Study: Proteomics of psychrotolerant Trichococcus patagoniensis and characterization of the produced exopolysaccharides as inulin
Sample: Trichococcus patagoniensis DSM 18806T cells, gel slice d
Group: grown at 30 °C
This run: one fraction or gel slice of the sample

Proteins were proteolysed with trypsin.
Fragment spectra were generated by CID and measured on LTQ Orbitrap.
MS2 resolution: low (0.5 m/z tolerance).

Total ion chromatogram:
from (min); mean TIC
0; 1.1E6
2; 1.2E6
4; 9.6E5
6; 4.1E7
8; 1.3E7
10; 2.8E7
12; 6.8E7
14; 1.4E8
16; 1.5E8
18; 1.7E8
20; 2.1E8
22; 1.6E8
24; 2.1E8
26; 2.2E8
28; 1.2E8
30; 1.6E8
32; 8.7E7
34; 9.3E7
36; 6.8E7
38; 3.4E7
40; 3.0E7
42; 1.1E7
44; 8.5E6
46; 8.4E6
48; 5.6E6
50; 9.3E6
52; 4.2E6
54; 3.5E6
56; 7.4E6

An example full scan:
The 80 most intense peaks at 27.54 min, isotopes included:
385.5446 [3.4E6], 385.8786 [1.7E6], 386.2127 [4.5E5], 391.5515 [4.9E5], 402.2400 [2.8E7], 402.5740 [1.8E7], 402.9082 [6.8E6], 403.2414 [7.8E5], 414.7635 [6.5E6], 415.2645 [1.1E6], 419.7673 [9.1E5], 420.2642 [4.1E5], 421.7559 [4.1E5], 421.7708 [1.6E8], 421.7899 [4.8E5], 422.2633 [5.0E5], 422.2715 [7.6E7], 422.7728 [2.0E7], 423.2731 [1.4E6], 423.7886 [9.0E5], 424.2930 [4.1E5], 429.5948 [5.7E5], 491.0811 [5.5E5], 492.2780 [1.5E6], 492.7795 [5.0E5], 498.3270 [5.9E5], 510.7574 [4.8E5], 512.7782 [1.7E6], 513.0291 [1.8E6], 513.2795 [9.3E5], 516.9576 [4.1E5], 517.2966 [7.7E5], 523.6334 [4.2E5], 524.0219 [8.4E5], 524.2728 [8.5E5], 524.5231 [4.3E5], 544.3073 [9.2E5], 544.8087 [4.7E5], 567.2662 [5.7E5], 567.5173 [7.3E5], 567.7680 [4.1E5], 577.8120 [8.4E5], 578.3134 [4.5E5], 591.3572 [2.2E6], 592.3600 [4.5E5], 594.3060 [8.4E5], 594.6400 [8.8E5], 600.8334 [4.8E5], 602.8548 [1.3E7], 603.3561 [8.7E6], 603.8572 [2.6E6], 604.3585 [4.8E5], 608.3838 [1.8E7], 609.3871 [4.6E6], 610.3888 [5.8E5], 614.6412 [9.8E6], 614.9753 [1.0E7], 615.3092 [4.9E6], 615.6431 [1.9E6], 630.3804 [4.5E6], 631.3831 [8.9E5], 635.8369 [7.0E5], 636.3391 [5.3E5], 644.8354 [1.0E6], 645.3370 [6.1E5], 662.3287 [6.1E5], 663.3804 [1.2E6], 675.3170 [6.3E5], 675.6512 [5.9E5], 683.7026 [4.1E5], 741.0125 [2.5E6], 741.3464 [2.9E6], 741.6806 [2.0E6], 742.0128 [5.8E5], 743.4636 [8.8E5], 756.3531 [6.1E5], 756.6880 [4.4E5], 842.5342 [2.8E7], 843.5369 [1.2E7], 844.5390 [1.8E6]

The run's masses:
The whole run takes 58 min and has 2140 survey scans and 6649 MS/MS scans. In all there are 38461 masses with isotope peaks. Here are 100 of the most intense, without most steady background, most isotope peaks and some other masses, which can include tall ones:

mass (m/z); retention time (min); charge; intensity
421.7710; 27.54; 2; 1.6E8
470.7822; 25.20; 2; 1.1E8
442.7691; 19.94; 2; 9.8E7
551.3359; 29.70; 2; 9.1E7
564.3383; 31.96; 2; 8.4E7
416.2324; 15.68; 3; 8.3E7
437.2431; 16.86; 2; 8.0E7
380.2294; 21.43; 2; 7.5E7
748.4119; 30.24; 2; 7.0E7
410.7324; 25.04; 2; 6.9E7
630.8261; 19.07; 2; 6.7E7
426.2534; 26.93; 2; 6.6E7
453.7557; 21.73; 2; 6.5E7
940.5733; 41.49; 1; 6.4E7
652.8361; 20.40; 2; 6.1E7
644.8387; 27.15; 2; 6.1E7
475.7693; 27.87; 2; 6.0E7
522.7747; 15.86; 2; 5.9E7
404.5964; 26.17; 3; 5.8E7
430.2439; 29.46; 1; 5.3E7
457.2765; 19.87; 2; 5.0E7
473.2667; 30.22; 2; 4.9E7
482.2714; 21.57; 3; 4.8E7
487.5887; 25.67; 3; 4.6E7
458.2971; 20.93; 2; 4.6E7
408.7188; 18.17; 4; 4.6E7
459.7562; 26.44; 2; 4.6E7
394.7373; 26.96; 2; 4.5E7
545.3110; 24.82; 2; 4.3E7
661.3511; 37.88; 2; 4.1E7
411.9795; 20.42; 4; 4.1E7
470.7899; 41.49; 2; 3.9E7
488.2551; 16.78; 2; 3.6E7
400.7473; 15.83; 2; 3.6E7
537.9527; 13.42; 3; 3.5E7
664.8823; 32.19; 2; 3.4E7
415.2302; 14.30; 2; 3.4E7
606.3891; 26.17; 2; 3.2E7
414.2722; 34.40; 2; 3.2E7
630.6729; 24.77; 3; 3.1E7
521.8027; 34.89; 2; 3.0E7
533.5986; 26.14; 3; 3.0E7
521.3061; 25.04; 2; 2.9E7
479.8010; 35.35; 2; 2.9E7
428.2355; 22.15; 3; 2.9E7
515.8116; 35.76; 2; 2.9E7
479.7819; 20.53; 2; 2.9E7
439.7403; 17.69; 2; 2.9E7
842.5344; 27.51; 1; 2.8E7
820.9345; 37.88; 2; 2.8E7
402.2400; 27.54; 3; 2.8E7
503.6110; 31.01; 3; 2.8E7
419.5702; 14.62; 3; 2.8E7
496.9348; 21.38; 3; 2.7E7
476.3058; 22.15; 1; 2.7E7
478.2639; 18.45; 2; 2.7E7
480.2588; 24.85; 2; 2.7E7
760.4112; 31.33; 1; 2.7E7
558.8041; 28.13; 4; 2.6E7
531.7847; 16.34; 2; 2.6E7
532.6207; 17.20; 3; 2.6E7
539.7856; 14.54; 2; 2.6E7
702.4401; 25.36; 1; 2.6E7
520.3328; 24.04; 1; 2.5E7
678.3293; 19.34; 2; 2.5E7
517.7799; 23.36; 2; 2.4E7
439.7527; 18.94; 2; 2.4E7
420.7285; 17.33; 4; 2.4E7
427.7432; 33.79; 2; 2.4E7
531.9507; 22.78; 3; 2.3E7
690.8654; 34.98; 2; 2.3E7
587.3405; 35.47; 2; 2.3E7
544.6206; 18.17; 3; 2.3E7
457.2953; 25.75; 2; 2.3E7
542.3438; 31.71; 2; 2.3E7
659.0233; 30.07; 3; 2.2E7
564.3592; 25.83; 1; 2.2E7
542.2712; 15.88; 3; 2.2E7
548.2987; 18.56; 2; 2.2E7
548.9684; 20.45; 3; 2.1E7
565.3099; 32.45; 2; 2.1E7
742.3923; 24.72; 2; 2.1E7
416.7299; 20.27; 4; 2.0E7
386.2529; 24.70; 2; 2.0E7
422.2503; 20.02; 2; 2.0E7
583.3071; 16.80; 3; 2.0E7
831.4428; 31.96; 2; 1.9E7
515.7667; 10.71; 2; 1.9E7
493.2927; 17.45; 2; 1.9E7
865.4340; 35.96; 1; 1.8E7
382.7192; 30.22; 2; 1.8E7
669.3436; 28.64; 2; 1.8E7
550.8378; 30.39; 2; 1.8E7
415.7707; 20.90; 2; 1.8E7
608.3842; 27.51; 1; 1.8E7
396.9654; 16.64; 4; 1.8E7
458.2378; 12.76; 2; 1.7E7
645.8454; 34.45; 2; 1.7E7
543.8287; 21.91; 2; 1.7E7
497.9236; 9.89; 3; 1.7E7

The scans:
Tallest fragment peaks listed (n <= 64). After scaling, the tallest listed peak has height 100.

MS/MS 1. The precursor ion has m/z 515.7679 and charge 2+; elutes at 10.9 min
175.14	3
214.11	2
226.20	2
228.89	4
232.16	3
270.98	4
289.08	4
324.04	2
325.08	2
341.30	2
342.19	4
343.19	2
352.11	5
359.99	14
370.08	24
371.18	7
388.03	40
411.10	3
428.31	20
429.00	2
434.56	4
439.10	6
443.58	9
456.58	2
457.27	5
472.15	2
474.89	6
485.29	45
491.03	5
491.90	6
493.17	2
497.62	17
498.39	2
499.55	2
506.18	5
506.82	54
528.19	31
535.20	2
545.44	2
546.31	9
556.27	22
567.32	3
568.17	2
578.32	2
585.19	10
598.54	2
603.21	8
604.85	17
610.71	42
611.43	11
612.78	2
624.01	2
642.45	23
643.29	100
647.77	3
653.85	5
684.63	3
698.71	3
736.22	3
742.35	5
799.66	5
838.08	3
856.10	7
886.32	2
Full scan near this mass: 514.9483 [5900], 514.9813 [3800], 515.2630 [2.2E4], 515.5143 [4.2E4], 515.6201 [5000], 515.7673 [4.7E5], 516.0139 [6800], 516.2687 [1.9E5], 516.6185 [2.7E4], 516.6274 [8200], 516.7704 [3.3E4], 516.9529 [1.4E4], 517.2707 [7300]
Putative peptide: SGSGVSAGGPVR
Certainty: 99%
Fragment ions: y1 at 175.14, b3 at 232.16, b4-18 at 270.98, b4 at 289.08, a5 at 359.99, b5-18 at 370.08, b5 at 388.03, y4-17 at 411.10, y4 at 428.31, y10^2+ at 443.58, b6-18 at 457.27, y5 at 485.29, p-18^2+ at 506.82, b7-18 at 528.19, b7 at 546.31, y6 at 556.27, b8-18 at 585.19, b8 at 603.21, y7 at 643.29, y8 at 742.35

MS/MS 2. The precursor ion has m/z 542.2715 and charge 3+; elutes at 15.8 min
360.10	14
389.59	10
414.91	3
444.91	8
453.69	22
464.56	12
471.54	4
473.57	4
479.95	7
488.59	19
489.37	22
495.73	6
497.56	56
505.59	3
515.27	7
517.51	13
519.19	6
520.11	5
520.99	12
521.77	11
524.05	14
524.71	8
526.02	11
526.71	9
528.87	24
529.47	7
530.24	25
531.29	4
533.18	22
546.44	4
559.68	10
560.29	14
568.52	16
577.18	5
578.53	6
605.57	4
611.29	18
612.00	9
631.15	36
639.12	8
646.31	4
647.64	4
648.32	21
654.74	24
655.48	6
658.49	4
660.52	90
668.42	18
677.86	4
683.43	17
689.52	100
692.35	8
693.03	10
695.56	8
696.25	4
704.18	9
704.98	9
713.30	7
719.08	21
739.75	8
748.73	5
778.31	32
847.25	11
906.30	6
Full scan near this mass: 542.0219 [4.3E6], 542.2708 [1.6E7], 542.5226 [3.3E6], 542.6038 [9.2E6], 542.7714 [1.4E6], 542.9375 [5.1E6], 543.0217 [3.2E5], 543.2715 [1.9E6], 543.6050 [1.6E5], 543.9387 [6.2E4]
Putative peptide: KSTPYAAQM(+15.99)AAEAAAK
Certainty: 99%
Fragment ions: y4 at 360.10, y8^2+ at 389.59, y9^2+ at 453.69, y10^2+ or y5 at 489.37, b9^2+ at 497.56, b10^2+ at 533.18, y6 at 560.29, b5 at 577.18, y7 at 631.15, b6 at 648.32, y13^2+ at 654.74, b14^2+ at 704.18, b15^2+ or y15-18^2+ at 739.75, y8 at 778.31, b8 at 847.25, y9 at 906.30

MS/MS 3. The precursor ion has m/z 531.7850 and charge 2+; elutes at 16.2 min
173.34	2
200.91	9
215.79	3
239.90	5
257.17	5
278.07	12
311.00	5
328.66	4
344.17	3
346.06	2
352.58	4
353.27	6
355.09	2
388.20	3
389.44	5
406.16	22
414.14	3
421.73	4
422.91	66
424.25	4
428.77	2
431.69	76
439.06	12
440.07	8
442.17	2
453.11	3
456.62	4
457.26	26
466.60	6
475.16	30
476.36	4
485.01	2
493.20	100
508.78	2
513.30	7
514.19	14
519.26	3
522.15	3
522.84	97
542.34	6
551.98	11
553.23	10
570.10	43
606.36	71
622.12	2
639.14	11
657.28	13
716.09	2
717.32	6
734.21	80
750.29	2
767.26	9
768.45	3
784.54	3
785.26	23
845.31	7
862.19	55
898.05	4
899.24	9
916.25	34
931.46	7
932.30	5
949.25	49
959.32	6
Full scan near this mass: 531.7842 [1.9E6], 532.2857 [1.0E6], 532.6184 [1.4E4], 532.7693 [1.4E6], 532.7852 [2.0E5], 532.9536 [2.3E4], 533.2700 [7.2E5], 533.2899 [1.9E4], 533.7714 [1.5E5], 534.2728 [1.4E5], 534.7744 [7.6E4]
Putative peptide: ISQQLSQMK
Certainty: 99%
Fragment ions: b2 at 200.91, y2 at 278.07, b3-18 at 311.00, y3 at 406.16, y7^2+ at 431.69, b4-18 at 439.06, b4 at 457.26, y8^2+ or y4-18 at 475.16, y4 at 493.20, p-18^2+ at 522.84, b5-18 at 551.98, b5 at 570.10, y5 at 606.36, b6-18 at 639.14, b6 at 657.28, y6-17 at 717.32, y6 at 734.21, b7-18 at 767.26, b7-18 isotope at 768.45, b7 at 785.26, y7-17 at 845.31, y7 at 862.19, b8-17 at 899.24, b8 at 916.25, y8-18 at 931.46, y8 at 949.25

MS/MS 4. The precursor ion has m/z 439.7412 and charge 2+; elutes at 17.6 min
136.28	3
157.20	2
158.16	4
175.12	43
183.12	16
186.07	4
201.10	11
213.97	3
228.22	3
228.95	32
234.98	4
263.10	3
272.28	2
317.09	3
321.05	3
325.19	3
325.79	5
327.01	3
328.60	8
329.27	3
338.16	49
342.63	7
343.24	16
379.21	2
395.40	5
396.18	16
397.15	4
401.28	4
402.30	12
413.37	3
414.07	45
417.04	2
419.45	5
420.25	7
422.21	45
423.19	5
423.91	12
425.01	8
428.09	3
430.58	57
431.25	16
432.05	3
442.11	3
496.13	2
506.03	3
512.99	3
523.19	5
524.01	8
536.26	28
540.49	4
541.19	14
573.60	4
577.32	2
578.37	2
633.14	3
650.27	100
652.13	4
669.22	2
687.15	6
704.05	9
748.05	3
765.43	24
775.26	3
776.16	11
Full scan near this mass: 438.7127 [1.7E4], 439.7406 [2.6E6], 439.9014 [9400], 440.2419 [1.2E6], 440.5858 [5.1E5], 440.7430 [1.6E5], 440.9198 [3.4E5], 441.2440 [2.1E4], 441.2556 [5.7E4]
Putative peptide: LDNVVYR
Certainty: 99%
Fragment ions: y1 at 175.12, a2 at 201.10, b2 at 228.95, b3-18 at 325.19, y2 at 338.16, b3 at 343.24, y3-17 at 420.25, p-18^2+ at 430.58, b4 at 442.11, b5-18 at 523.19, y4 at 536.26, b5 at 541.19, y5 at 650.27, y6 at 765.43

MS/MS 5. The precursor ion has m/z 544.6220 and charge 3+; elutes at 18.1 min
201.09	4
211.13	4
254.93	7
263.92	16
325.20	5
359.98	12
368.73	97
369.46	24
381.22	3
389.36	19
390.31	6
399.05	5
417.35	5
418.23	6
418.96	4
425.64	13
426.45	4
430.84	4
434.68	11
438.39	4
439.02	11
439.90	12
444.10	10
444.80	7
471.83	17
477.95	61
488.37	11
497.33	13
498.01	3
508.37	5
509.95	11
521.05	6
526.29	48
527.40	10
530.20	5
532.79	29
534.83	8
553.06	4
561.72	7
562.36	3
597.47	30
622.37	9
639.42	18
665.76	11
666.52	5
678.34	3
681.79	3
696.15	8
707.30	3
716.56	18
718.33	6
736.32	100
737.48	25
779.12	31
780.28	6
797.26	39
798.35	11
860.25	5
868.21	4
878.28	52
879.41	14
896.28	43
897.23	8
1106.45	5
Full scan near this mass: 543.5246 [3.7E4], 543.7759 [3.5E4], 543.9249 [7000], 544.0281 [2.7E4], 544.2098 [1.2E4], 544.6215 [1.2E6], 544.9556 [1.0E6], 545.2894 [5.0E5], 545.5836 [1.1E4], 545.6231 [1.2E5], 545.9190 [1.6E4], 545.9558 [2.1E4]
Putative peptide: AETHAEGTVPLHTLR
Certainty: 99%
Fragment ions: b2 at 201.09, y4^2+ at 263.92, y6^2+ at 368.73, y3 at 389.36, y3 isotope at 390.31, y7^2+ at 418.23, b4 at 439.02, b9-18^2+ at 439.90, y13^3+ at 477.95, b10-18^2+ or y9-18^2+ at 488.37, b10^2+ or y9^2+ at 497.33, y4-18 at 508.37, b5 at 509.95, y4 at 526.29, y4 isotope at 527.40, y10^2+ at 561.72, y11^2+ at 597.47, b12^2+ or y5-17 at 622.37, y5 at 639.42, y12^2+ at 665.76, b7-18 at 678.34, b7 at 696.15, y13^2+ at 716.56, y6-18 at 718.33, y6 at 736.32, y6 isotope at 737.48, b8 at 797.26, b8 isotope at 798.35, b9 at 896.28, b9 isotope at 897.23, b11 at 1106.45

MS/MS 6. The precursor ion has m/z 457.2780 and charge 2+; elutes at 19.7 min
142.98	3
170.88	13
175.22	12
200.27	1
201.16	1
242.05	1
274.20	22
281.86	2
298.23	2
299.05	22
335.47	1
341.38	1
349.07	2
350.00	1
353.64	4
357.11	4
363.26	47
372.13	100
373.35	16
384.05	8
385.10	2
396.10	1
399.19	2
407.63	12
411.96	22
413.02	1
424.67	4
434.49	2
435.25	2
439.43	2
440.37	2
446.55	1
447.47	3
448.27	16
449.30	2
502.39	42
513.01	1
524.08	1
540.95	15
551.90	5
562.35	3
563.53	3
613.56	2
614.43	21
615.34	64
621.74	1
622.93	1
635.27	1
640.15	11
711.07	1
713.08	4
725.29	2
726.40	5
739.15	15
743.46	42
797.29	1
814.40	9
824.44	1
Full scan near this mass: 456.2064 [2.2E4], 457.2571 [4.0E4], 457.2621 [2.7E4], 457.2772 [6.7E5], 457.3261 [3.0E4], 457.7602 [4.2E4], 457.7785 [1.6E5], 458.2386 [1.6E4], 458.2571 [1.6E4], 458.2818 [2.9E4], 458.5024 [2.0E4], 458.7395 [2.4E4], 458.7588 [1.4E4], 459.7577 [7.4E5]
Putative peptide: VAQIEVVR
Certainty: 99%
Fragment ions: a2 at 142.98, b2 at 170.88, y1 at 175.22, y2 at 274.20, b3 at 299.05, y6-18^2+ at 363.26, y6^2+ at 372.13, y7^2+ at 407.63, b4 at 411.96, b4 isotope at 413.02, p-18^2+ at 448.27, y4 at 502.39, y5 at 615.34, b6 at 640.15, y6-17 at 726.40, b7 at 739.15, y6 at 743.46, y7 at 814.40

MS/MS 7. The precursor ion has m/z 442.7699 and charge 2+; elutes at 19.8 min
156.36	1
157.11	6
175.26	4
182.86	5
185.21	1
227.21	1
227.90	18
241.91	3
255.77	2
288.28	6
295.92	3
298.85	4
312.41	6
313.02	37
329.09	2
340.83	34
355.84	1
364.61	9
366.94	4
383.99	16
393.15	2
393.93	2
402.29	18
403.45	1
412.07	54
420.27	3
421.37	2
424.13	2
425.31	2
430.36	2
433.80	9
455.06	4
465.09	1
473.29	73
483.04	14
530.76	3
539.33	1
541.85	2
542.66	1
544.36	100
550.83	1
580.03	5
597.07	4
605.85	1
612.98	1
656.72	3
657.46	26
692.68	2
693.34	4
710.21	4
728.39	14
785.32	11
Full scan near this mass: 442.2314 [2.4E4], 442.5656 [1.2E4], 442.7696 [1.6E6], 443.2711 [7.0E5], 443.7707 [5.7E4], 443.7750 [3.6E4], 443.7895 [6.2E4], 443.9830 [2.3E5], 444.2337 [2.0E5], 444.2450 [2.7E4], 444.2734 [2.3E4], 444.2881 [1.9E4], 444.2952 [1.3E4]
Putative peptide: VGALAANIR
Certainty: 99%
Fragment ions: y1 at 175.26, b3 at 227.90, y2 at 288.28, y7^2+ at 364.61, y3 at 402.29, y3 isotope at 403.45, b5 at 412.07, p-18^2+ at 433.80, y4 at 473.29, b6 at 483.04, y5 at 544.36, y6 at 657.46, b8-17 at 693.34, y7 at 728.39, y8 at 785.32

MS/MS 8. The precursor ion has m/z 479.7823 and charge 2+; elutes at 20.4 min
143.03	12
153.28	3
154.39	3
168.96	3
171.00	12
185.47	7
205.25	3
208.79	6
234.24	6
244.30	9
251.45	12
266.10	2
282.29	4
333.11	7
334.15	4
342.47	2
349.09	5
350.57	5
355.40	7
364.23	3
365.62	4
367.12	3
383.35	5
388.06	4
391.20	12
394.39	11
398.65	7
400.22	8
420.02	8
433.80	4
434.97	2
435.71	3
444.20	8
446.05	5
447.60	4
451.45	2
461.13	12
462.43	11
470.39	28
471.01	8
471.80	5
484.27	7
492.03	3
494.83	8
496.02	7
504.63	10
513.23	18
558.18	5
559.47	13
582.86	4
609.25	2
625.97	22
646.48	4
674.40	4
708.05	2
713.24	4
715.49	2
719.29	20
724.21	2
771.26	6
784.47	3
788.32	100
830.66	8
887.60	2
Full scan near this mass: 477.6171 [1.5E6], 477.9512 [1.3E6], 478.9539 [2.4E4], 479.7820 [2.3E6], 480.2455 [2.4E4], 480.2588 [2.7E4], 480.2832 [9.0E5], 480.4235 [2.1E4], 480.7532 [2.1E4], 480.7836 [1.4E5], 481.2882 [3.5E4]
Putative peptide: AVNDIIVSK
Certainty: 99%
Fragment ions: a2 at 143.03, b2 at 171.00, y3 at 333.11, b4 at 400.22, y8^2+ at 444.20, b5 at 513.23, y5 at 559.47, b6-17 at 609.25, y6 at 674.40, y7 at 788.32

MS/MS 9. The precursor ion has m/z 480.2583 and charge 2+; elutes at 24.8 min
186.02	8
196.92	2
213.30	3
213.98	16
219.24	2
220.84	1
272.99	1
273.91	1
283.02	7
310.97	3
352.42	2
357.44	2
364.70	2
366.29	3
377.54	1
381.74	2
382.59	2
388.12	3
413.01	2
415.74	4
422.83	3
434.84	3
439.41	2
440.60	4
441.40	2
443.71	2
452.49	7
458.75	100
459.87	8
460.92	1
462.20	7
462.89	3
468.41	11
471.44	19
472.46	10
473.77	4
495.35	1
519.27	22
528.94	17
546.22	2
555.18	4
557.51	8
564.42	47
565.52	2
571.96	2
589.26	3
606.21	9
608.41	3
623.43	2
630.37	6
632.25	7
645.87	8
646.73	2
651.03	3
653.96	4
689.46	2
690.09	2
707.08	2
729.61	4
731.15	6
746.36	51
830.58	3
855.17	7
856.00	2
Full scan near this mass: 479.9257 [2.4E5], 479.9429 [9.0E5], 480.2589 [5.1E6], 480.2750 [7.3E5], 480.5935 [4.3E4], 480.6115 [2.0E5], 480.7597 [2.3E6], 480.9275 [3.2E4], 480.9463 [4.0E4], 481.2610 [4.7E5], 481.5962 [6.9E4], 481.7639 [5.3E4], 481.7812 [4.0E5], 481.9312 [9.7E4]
Putative peptide: NVNIMNVR
Certainty: 99%
Fragment ions: a2 at 186.02, b2-17 at 196.92, b2 at 213.98, b3-17 at 310.97, y3 at 388.12, p-18^2+ at 471.44, y4 at 519.27, b5-17 at 555.18, y5 at 632.25, y6 at 746.36

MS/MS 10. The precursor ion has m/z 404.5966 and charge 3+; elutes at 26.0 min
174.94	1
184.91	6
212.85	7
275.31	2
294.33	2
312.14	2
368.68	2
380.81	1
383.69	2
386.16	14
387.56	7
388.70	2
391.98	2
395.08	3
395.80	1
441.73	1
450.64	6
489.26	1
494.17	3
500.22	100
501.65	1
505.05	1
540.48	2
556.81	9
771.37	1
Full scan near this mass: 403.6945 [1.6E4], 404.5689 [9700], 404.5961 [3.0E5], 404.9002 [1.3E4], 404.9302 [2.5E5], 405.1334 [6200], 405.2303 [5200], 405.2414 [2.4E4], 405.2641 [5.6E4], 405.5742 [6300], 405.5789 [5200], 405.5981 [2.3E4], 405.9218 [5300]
Putative peptide: VIVEGINIVKK
Certainty: 99%
Fragment ions: a2 at 184.91, b2 at 212.85, y2 at 275.31, b3 at 312.14, y7^2+ at 386.16, y8^2+ at 450.64, y9^2+ at 500.22, y10^2+ at 556.81

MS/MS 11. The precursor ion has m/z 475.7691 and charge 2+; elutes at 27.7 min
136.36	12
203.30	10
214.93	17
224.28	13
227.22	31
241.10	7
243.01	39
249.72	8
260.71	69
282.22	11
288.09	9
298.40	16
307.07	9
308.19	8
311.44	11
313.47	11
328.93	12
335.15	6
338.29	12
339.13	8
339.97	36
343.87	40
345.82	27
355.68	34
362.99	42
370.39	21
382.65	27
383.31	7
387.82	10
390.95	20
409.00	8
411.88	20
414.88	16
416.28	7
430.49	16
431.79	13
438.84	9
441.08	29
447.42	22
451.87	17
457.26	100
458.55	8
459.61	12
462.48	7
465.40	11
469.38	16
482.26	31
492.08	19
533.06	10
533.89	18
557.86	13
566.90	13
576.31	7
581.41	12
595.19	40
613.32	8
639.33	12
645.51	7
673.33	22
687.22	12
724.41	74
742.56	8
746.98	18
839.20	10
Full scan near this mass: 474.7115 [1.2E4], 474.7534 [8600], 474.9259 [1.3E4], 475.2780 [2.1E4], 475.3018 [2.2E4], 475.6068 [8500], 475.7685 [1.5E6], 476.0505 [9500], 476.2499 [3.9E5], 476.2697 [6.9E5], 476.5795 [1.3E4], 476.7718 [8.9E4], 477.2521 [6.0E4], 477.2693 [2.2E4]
Putative peptide: LIEIGSYR
Certainty: 90%
Fragment ions: b2 at 227.22, y5^2+ at 298.40, y2 or b3-18 at 338.29, y6^2+ at 362.99, b4 at 469.38, y4 at 482.26, y5 at 595.19, b6 at 613.32, y6 at 724.41

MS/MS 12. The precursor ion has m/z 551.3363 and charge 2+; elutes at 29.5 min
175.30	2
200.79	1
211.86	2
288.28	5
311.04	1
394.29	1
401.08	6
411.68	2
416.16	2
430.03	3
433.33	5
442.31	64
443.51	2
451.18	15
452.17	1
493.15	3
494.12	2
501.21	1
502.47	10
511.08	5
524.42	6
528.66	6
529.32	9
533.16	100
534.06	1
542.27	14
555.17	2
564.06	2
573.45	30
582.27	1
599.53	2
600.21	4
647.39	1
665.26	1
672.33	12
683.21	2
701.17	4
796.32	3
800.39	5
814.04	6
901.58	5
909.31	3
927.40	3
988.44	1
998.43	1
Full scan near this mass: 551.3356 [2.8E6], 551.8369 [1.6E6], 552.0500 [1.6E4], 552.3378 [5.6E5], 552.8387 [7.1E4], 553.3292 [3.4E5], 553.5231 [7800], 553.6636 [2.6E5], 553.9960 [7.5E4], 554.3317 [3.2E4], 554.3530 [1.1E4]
Putative peptide: LSTQVATILR
Certainty: 99%
Fragment ions: y2 at 288.28, y3 at 401.08, b4 at 430.03, y8-18^2+ at 442.31, y8^2+ at 451.18, y4 at 502.47, b5-18 at 511.08, b5 at 529.32, p-18^2+ at 542.27, y5 at 573.45, b6 at 600.21, y6 at 672.33, b7 at 701.17, b8-18 at 796.32, y7 at 800.39, y8 at 901.58, b9-18 at 909.31, b9 at 927.40

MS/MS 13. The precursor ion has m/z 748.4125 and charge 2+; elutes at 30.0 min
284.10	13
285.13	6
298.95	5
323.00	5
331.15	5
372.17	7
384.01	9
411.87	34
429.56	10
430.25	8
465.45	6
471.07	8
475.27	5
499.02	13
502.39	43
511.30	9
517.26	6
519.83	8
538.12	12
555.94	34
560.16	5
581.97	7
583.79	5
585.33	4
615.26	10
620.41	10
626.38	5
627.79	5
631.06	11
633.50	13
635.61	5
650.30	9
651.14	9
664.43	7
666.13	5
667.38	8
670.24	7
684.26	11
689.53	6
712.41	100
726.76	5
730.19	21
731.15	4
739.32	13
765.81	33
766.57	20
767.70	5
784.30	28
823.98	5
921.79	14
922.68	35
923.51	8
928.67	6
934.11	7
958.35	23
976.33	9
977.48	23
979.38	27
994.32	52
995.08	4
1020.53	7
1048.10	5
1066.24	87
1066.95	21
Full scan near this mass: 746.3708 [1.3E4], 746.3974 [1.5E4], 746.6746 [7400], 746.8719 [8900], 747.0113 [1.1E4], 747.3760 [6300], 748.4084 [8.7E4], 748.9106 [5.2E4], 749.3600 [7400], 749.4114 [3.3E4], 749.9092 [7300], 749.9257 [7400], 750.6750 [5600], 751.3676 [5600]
Putative peptide: TGATVSGPIPLPTER
Certainty: 99%
Fragment ions: b4 at 331.15, b5 at 430.25, b6-18 at 499.02, y4 at 502.39, b6 at 517.26, y5 at 615.26, y6 at 712.41, p-18^2+ at 739.32, b9 at 784.30, y8 at 922.68, y8 isotope at 923.51, b11-18 at 976.33, y9 at 979.38, b11 at 994.32, y10 at 1066.24

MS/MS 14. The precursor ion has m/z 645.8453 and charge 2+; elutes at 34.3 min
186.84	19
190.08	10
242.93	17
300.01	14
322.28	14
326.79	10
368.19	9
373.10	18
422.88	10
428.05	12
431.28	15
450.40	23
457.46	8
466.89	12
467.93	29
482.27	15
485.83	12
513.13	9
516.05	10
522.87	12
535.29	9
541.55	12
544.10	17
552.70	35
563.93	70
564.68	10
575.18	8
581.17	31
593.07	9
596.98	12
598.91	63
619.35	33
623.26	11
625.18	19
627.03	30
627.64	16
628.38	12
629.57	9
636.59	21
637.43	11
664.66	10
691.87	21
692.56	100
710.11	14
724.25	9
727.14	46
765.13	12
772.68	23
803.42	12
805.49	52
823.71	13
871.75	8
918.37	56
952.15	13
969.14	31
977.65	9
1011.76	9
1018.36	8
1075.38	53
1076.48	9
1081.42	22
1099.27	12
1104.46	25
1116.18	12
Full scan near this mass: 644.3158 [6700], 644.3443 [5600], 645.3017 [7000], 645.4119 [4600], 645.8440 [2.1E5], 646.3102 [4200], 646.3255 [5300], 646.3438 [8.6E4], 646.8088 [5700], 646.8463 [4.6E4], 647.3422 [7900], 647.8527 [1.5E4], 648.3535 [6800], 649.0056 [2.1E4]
Putative peptide: SVGELLQNQFR
Certainty: 99%
Fragment ions: b2 at 186.84, b4 at 373.10, y9^2+ at 552.70, y4 at 563.93, b6-18 at 581.17, b6 at 598.91, p-18^2+ at 636.59, b7-17 at 710.11, b7 at 727.14, y6 at 805.49, y7 at 918.37, b9 at 969.14, b10-17 at 1099.27, y9 at 1104.46

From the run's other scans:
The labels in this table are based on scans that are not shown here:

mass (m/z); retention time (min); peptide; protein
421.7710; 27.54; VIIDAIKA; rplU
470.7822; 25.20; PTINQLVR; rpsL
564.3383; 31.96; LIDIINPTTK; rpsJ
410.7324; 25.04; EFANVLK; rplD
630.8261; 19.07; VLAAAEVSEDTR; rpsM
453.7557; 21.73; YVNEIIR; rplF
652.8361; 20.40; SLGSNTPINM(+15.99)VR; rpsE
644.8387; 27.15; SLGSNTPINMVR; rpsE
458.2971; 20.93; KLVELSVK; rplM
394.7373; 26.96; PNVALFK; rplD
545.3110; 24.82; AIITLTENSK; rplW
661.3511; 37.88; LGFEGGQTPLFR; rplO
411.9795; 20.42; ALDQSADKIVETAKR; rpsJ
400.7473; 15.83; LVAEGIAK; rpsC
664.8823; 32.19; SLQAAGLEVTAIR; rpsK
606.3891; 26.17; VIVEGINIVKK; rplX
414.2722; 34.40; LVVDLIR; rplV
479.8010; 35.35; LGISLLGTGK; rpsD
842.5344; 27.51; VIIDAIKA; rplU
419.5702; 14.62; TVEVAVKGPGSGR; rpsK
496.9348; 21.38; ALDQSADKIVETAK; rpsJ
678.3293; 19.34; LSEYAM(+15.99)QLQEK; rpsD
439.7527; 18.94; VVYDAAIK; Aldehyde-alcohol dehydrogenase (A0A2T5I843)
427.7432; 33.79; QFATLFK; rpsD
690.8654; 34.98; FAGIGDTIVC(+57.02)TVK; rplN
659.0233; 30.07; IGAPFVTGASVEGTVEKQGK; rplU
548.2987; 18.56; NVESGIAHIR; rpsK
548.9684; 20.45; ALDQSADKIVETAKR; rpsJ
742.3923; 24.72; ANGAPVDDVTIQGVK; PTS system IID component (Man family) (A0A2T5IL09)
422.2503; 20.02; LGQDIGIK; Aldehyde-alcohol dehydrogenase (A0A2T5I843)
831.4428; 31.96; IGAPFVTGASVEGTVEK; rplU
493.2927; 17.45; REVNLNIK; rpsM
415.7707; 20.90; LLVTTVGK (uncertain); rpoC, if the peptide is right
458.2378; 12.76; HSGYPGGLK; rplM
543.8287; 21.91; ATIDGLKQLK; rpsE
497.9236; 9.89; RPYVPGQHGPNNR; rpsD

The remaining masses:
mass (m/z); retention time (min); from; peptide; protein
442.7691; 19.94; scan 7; VGALAANIR; rplF
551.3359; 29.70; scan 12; LSTQVATILR; rplM
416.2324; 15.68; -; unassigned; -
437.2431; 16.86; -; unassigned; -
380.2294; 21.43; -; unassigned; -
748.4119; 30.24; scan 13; TGATVSGPIPLPTER; rpsJ
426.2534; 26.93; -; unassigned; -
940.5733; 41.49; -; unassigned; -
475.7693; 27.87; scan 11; LIEIGSYR; rpsM
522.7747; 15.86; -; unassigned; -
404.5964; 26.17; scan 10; VIVEGINIVKK; rplX
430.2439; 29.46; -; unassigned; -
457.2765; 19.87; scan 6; VAQIEVVR; rplS
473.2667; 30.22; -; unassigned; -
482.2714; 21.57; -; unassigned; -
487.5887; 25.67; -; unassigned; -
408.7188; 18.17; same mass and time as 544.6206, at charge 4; AETHAEGTVPLHTLR; rpsC
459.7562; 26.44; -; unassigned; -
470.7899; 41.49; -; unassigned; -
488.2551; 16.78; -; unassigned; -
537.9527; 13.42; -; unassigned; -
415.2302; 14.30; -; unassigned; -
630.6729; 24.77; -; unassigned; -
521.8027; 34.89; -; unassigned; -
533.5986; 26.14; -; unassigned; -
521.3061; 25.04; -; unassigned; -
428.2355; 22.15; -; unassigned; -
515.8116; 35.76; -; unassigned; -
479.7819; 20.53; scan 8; AVNDIIVSK; Aldehyde-alcohol dehydrogenase (A0A2T5I843)
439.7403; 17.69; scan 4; LDNVVYR; rpsD
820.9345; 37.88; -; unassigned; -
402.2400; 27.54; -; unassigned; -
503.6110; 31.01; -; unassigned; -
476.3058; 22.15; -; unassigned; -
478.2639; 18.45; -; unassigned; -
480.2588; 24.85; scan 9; NVNIMNVR; rplW
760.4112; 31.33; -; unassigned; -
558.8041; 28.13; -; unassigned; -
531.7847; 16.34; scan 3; ISQQLSQMK; rpmI
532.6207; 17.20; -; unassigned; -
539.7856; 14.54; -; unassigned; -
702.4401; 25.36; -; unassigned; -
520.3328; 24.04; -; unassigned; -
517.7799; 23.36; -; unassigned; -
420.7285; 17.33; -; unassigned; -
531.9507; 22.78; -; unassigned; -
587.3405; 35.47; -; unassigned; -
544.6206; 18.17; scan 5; AETHAEGTVPLHTLR; rpsC
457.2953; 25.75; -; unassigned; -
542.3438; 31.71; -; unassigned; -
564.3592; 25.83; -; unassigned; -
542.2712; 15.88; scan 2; KSTPYAAQM(+15.99)AAEAAAK; rpsK
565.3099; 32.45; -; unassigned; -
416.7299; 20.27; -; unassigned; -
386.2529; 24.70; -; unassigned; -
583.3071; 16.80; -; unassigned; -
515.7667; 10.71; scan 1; SGSGVSAGGPVR; rpsE
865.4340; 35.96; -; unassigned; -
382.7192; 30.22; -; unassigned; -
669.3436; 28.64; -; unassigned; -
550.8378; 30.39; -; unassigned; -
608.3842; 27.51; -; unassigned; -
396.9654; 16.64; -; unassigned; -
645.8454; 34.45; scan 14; SVGELLQNQFR; rpoB

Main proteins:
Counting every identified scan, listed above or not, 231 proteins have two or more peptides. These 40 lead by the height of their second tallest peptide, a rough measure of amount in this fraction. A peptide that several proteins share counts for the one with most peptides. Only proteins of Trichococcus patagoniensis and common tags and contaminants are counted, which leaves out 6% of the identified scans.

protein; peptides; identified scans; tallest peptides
Small ribosomal subunit protein uS10 (rpsJ, A0A2T5IPA1); 13; 20; 8.4E7 7.0E7 2.7E7
Large ribosomal subunit protein uL6 (rplF, A0A2T5IP81); 19; 31; 9.8E7 6.5E7 1.3E7
Small ribosomal subunit protein uS13 (rpsM, A0A2T5IP93); 18; 21; 6.7E7 6.0E7 1.9E7
Large ribosomal subunit protein uL13 (rplM, A0A2T5IHD5); 16; 20; 9.1E7 4.6E7 1.7E7
Large ribosomal subunit protein uL4 (rplD, A0A2T5IP90); 16; 23; 6.9E7 4.5E7 1.2E7
Small ribosomal subunit protein uS4 (rpsD, A0A2T5IR70); 30; 58; 2.9E7 2.9E7 2.5E7
Small ribosomal subunit protein uS11 (rpsK, A0A2T5IP70); 13; 26; 3.4E7 2.8E7 2.2E7
Large ribosomal subunit protein uL23 (rplW, A0A2T5IPA0); 9; 13; 4.3E7 2.7E7 1.5E7
Aldehyde-alcohol dehydrogenase (C8U37_1337, A0A2T5I843); 62; 102; 2.9E7 2.4E7 2.0E7
Small ribosomal subunit protein uS3 (rpsC, A0A2T5IP89); 22; 30; 3.6E7 2.3E7 1.4E7
Large ribosomal subunit protein bL21 (rplU, A0A2T5IR67); 8; 12; 1.6E8 2.2E7 1.9E7
Small ribosomal subunit protein uS5 (rpsE, A0A2T5IP79); 18; 28; 6.1E7 1.9E7 1.7E7
Large ribosomal subunit protein uL22 (rplV, A0A2T5IP96); 10; 12; 3.2E7 1.6E7 5.6E6
DNA-directed RNA polymerase subunit beta (rpoB, A0A2T5IJE2); 62; 81; 1.7E7 1.4E7 9.9E6
Small ribosomal subunit protein uS7 (rpsG, A0A2T5IPA7); 13; 25; 1.6E7 1.3E7 1.1E7
Large ribosomal subunit protein bL19 (rplS, A0A2T5IAE0); 11; 22; 5.0E7 1.3E7 1.1E7
Large ribosomal subunit protein uL14 (rplN, A0A2T5IP84); 18; 28; 2.3E7 1.2E7 1.1E7
Glutamate synthase (NADH) large subunit (C8U37_10539, A0A2T5IMV9); 60; 88; 1.2E7 1.1E7 1.1E7
DNA-directed RNA polymerase subunit beta' (rpoC, A0A2T5IJC0); 58; 79; 1.8E7 1.1E7 8.3E6
Translation initiation factor IF-3 (infC, A0A2T5IQY1); 12; 17; 1.6E7 1.1E7 5.1E6
Large ribosomal subunit protein bL35 (rpmI, A0A2T5IR04); 5; 16; 2.6E7 1.1E7 9.4E6
Large ribosomal subunit protein uL15 (rplO, A0A2T5IP64); 16; 28; 4.1E7 1.0E7 1.0E7
Small ribosomal subunit protein uS17 (rpsQ, A0A2T5IP95); 11; 24; 3.4E7 8.3E6 7.7E6
Large ribosomal subunit protein uL16 (rplP, A0A2T5IP78); 10; 17; 2.9E7 7.9E6 2.3E6
Large ribosomal subunit protein uL18 (rplR, A0A2T5IP88); 12; 16; 1.0E7 7.9E6 4.2E6
Large ribosomal subunit protein bL20 (rplT, A0A2T5IQY7); 8; 20; 8.7E6 7.5E6 3.3E6
Small ribosomal subunit protein bS16 (rpsP, A0A2T5IAE5); 6; 9; 1.3E7 7.3E6 6.6E6
Small ribosomal subunit protein uS19 (rpsS, A0A2T5IP91); 6; 9; 1.6E7 6.8E6 5.8E6
Large ribosomal subunit protein uL24 (rplX, A0A2T5IP82); 9; 14; 5.8E7 6.7E6 3.9E6
Large ribosomal subunit protein bL27 (rpmA, A0A2T5IR69); 6; 6; 1.1E7 6.7E6 5.4E5
Pyruvate carboxylase (C8U37_10548, A0A2T5IMW3); 41; 74; 1.0E7 6.2E6 5.6E6
Large ribosomal subunit protein uL11 (rplK, A0A2T5IJA7); 17; 34; 8.0E6 6.2E6 5.1E6
Single-stranded DNA-binding protein (C8U37_11359, A0A2T5IIM9); 11; 13; 7.7E6 5.7E6 5.0E6
Large ribosomal subunit protein bL31B (rpmE2, A0A2T5IF26); 7; 9; 1.6E7 5.7E6 8.1E5
Large ribosomal subunit protein bL17 (rplQ, A0A2T5IP66); 10; 18; 1.4E7 5.3E6 3.7E6
Large ribosomal subunit protein uL3 (rplC, A0A2T5IPA3); 12; 21; 1.1E7 4.7E6 3.3E6
carbamoyl-phosphate synthase (glutamine-hydrolyzing) (C8U37_1349, A0A2T5I7R2); 12; 17; 1.4E7 4.5E6 4.0E6
Large ribosomal subunit protein uL5 (rplE, A0A2T5IP92); 13; 25; 5.1E6 4.2E6 3.5E6
Large ribosomal subunit protein bL9 (rplI, A0A2T5III4); 13; 15; 1.5E7 4.2E6 2.9E6
Triosephosphate isomerase (tpiA, A0A2T5IN60); 13; 19; 1.1E7 3.8E6 2.6E6